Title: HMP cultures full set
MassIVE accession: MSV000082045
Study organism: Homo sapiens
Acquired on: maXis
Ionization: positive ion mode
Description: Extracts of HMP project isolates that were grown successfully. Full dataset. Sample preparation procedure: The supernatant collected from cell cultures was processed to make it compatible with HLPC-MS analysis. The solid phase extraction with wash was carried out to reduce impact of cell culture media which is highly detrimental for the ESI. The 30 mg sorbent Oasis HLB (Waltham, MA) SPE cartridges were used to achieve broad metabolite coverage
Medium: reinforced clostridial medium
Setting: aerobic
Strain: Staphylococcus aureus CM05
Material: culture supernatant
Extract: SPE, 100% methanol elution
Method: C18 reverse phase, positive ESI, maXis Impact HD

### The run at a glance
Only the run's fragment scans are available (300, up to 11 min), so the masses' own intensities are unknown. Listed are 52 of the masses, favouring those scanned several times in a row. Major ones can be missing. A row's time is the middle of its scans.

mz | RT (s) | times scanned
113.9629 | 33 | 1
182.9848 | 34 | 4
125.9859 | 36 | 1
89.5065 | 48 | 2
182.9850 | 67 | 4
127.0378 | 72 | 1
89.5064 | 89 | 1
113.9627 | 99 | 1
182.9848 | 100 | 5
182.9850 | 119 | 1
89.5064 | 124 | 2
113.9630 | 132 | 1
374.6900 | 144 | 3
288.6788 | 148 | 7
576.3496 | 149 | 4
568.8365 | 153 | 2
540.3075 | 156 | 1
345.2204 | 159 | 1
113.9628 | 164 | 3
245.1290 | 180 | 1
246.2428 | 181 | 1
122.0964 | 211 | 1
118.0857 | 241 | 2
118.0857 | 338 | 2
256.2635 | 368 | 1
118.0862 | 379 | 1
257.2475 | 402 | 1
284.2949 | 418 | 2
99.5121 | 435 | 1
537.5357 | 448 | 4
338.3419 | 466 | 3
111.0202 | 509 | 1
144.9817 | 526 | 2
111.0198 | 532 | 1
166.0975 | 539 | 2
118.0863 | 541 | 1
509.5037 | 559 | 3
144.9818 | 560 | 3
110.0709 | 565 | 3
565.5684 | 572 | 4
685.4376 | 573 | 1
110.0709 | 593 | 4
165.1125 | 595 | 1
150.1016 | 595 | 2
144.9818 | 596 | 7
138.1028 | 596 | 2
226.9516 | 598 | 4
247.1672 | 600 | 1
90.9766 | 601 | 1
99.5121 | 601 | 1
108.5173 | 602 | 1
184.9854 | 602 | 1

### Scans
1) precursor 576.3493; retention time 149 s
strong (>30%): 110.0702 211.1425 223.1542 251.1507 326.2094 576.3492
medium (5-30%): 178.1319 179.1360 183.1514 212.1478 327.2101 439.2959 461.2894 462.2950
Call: Likely formula C28H45N7O6 ([M+H]+, ion C28H46N7O6+).
Peak formulas, by exact mass:
  576.3492: C28H46N7O6+ precursor
  211.1425: C11H19N2O2+
  110.0702: C5H8N3+
Possible structures for C28H45N7O6 [M+H]+ (probability):
  CC(C)CC(NC(=O)C1CCCN1C(=O)C(CC(C)C)NC(=O)C(N)Cc1cnc[nH]1)C(=O)N1CCCC1C(=O)O: 0.13
  CCC(C)C(NC(=O)C1CCCN1C(=O)C(NC(=O)C(N)Cc1cnc[nH]1)C(C)CC)C(=O)N1CCCC1C(=O)O (in silico): 0.04
  CCC(C)C(NC(=O)C(N)Cc1cnc[nH]1)C(=O)N1CCCC1C(=O)NC(CC(C)C)C(=O)N1CCCC1C(=O)O (in silico): 0.03
  none of these: 0.80

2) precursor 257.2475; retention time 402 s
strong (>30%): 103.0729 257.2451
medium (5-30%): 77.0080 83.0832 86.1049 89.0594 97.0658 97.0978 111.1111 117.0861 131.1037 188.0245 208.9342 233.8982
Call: Likely formula C16H32O2 ([M+H]+, ion C16H33O2+). Much of the strong signal is not assigned to this ion.

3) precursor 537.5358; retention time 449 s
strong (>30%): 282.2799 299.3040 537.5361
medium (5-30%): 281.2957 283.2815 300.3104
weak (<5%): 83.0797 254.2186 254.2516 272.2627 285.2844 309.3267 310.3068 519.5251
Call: [M+H]+ of C34H68N2O2; a weak lead is N-[2-(hexadecanoylamino)ethyl]hexadecanamide, CCCCCCCCCCCCCCCC(=O)NCCNC(=O)CCCCCCCCCCCCCCC or something close to it.
Peak formulas, by exact mass:
  537.5361: C34H69N2O2+ precursor
  299.3040: C18H39N2O+
  282.2799: C18H36NO+
  281.2957: C18H37N2+

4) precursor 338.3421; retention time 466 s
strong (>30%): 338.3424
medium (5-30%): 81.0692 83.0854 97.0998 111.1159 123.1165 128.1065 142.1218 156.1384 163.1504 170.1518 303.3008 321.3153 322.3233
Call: Likely formula C22H43NO ([M+H]+, ion C22H44NO+).
Peak formulas, by exact mass:
  338.3424: C22H44NO+ precursor
  321.3153: C22H41O+ (NH3 lost)
  156.1384: C9H18NO+
  142.1218: C8H16NO+
  128.1065: C7H14NO+
  123.1165: C9H15+
  111.1159: C8H15+
  97.0998: C7H13+
  83.0854: C6H11+
  81.0692: C6H9+

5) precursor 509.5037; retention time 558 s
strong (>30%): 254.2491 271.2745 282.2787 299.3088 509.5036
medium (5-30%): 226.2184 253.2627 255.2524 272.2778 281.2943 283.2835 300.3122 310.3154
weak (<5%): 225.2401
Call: Likely formula C32H64N2O2 ([M+H]+, ion C32H65N2O2+).
Peak formulas, by exact mass:
  509.5036: C32H65N2O2+ precursor
  282.2787: C18H36NO+
  281.2943: C18H37N2+
  271.2745: C16H35N2O+
  254.2491: C16H32NO+
  253.2627: C16H33N2+
Possible structures for C32H64N2O2 [M+H]+ (probability):
  N-[2-(tetradecanoylamino)ethyl]hexadecanamide, CCCCCCCCCCCCCCCC(=O)NCCNC(=O)CCCCCCCCCCCCC: 0.50
  none of these: 0.50

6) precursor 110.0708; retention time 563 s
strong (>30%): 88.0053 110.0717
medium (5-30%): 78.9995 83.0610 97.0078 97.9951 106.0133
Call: Likely formula C5H7N3 ([M+H]+, ion C5H8N3+).

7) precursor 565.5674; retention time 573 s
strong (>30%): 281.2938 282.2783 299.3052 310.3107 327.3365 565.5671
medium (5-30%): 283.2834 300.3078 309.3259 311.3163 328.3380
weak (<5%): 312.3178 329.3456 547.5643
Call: Likely N-[2-(hexadecanoylamino)ethyl]octadecanamide, CCCCCCCCCCCCCCCCCC(=O)NCCNC(=O)CCCCCCCCCCCCCCC or a close isomer (C36H72N2O2, [M+H]+).
Peak formulas, by exact mass:
  565.5671: C36H73N2O2+ precursor
  327.3365: C20H43N2O+
  310.3107: C20H40NO+
  309.3259: C20H41N2+
  299.3052: C18H39N2O+
  282.2783: C18H36NO+
  281.2938: C18H37N2+

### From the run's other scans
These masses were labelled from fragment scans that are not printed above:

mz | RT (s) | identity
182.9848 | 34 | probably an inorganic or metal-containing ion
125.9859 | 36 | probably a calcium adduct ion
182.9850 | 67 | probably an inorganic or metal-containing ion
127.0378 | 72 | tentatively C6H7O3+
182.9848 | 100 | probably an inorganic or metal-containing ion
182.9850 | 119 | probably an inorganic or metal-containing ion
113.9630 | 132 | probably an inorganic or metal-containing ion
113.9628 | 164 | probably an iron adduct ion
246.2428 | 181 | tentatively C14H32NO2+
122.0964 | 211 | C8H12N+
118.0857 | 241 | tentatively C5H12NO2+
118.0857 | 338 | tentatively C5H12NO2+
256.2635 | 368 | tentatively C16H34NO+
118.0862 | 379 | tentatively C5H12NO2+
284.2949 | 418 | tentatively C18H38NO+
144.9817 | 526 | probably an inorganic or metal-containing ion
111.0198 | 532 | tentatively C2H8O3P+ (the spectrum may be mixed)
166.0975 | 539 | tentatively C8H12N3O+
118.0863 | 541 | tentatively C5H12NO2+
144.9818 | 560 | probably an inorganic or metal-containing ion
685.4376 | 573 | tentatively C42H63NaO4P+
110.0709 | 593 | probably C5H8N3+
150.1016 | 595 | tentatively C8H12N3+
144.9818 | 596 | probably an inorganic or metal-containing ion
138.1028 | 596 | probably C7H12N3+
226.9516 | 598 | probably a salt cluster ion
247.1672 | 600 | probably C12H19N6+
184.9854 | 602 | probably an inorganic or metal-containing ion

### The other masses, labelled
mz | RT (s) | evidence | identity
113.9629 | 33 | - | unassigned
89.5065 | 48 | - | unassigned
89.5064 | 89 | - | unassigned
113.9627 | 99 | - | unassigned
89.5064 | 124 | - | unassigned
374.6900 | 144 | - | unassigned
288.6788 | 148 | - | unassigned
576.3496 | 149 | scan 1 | probably C28H45N7O6 [M+H]+
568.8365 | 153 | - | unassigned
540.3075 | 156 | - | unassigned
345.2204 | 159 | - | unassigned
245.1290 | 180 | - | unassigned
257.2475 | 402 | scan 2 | probably C16H32O2 [M+H]+ (the spectrum may be mixed)
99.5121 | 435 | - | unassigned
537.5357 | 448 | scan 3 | tentatively N-[2-(hexadecanoylamino)ethyl]hexadecanamide or an isomer, C34H68N2O2 [M+H]+, usually a lab contaminant
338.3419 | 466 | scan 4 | probably C22H43NO [M+H]+
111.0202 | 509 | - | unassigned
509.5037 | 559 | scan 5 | probably C32H64N2O2 [M+H]+
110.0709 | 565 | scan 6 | probably C5H7N3 [M+H]+
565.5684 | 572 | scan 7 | likely N-[2-(hexadecanoylamino)ethyl]octadecanamide or an isomer, C36H72N2O2 [M+H]+, usually a lab contaminant
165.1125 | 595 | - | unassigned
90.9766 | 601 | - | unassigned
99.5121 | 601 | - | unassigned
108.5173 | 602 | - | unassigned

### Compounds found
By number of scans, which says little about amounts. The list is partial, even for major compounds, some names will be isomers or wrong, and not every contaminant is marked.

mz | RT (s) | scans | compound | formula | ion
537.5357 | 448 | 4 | tentatively N-[2-(hexadecanoylamino)ethyl]hexadecanamide or an isomer, usually a lab contaminant | C34H68N2O2 | [M+H]+
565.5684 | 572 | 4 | likely N-[2-(hexadecanoylamino)ethyl]octadecanamide or an isomer, usually a lab contaminant | C36H72N2O2 | [M+H]+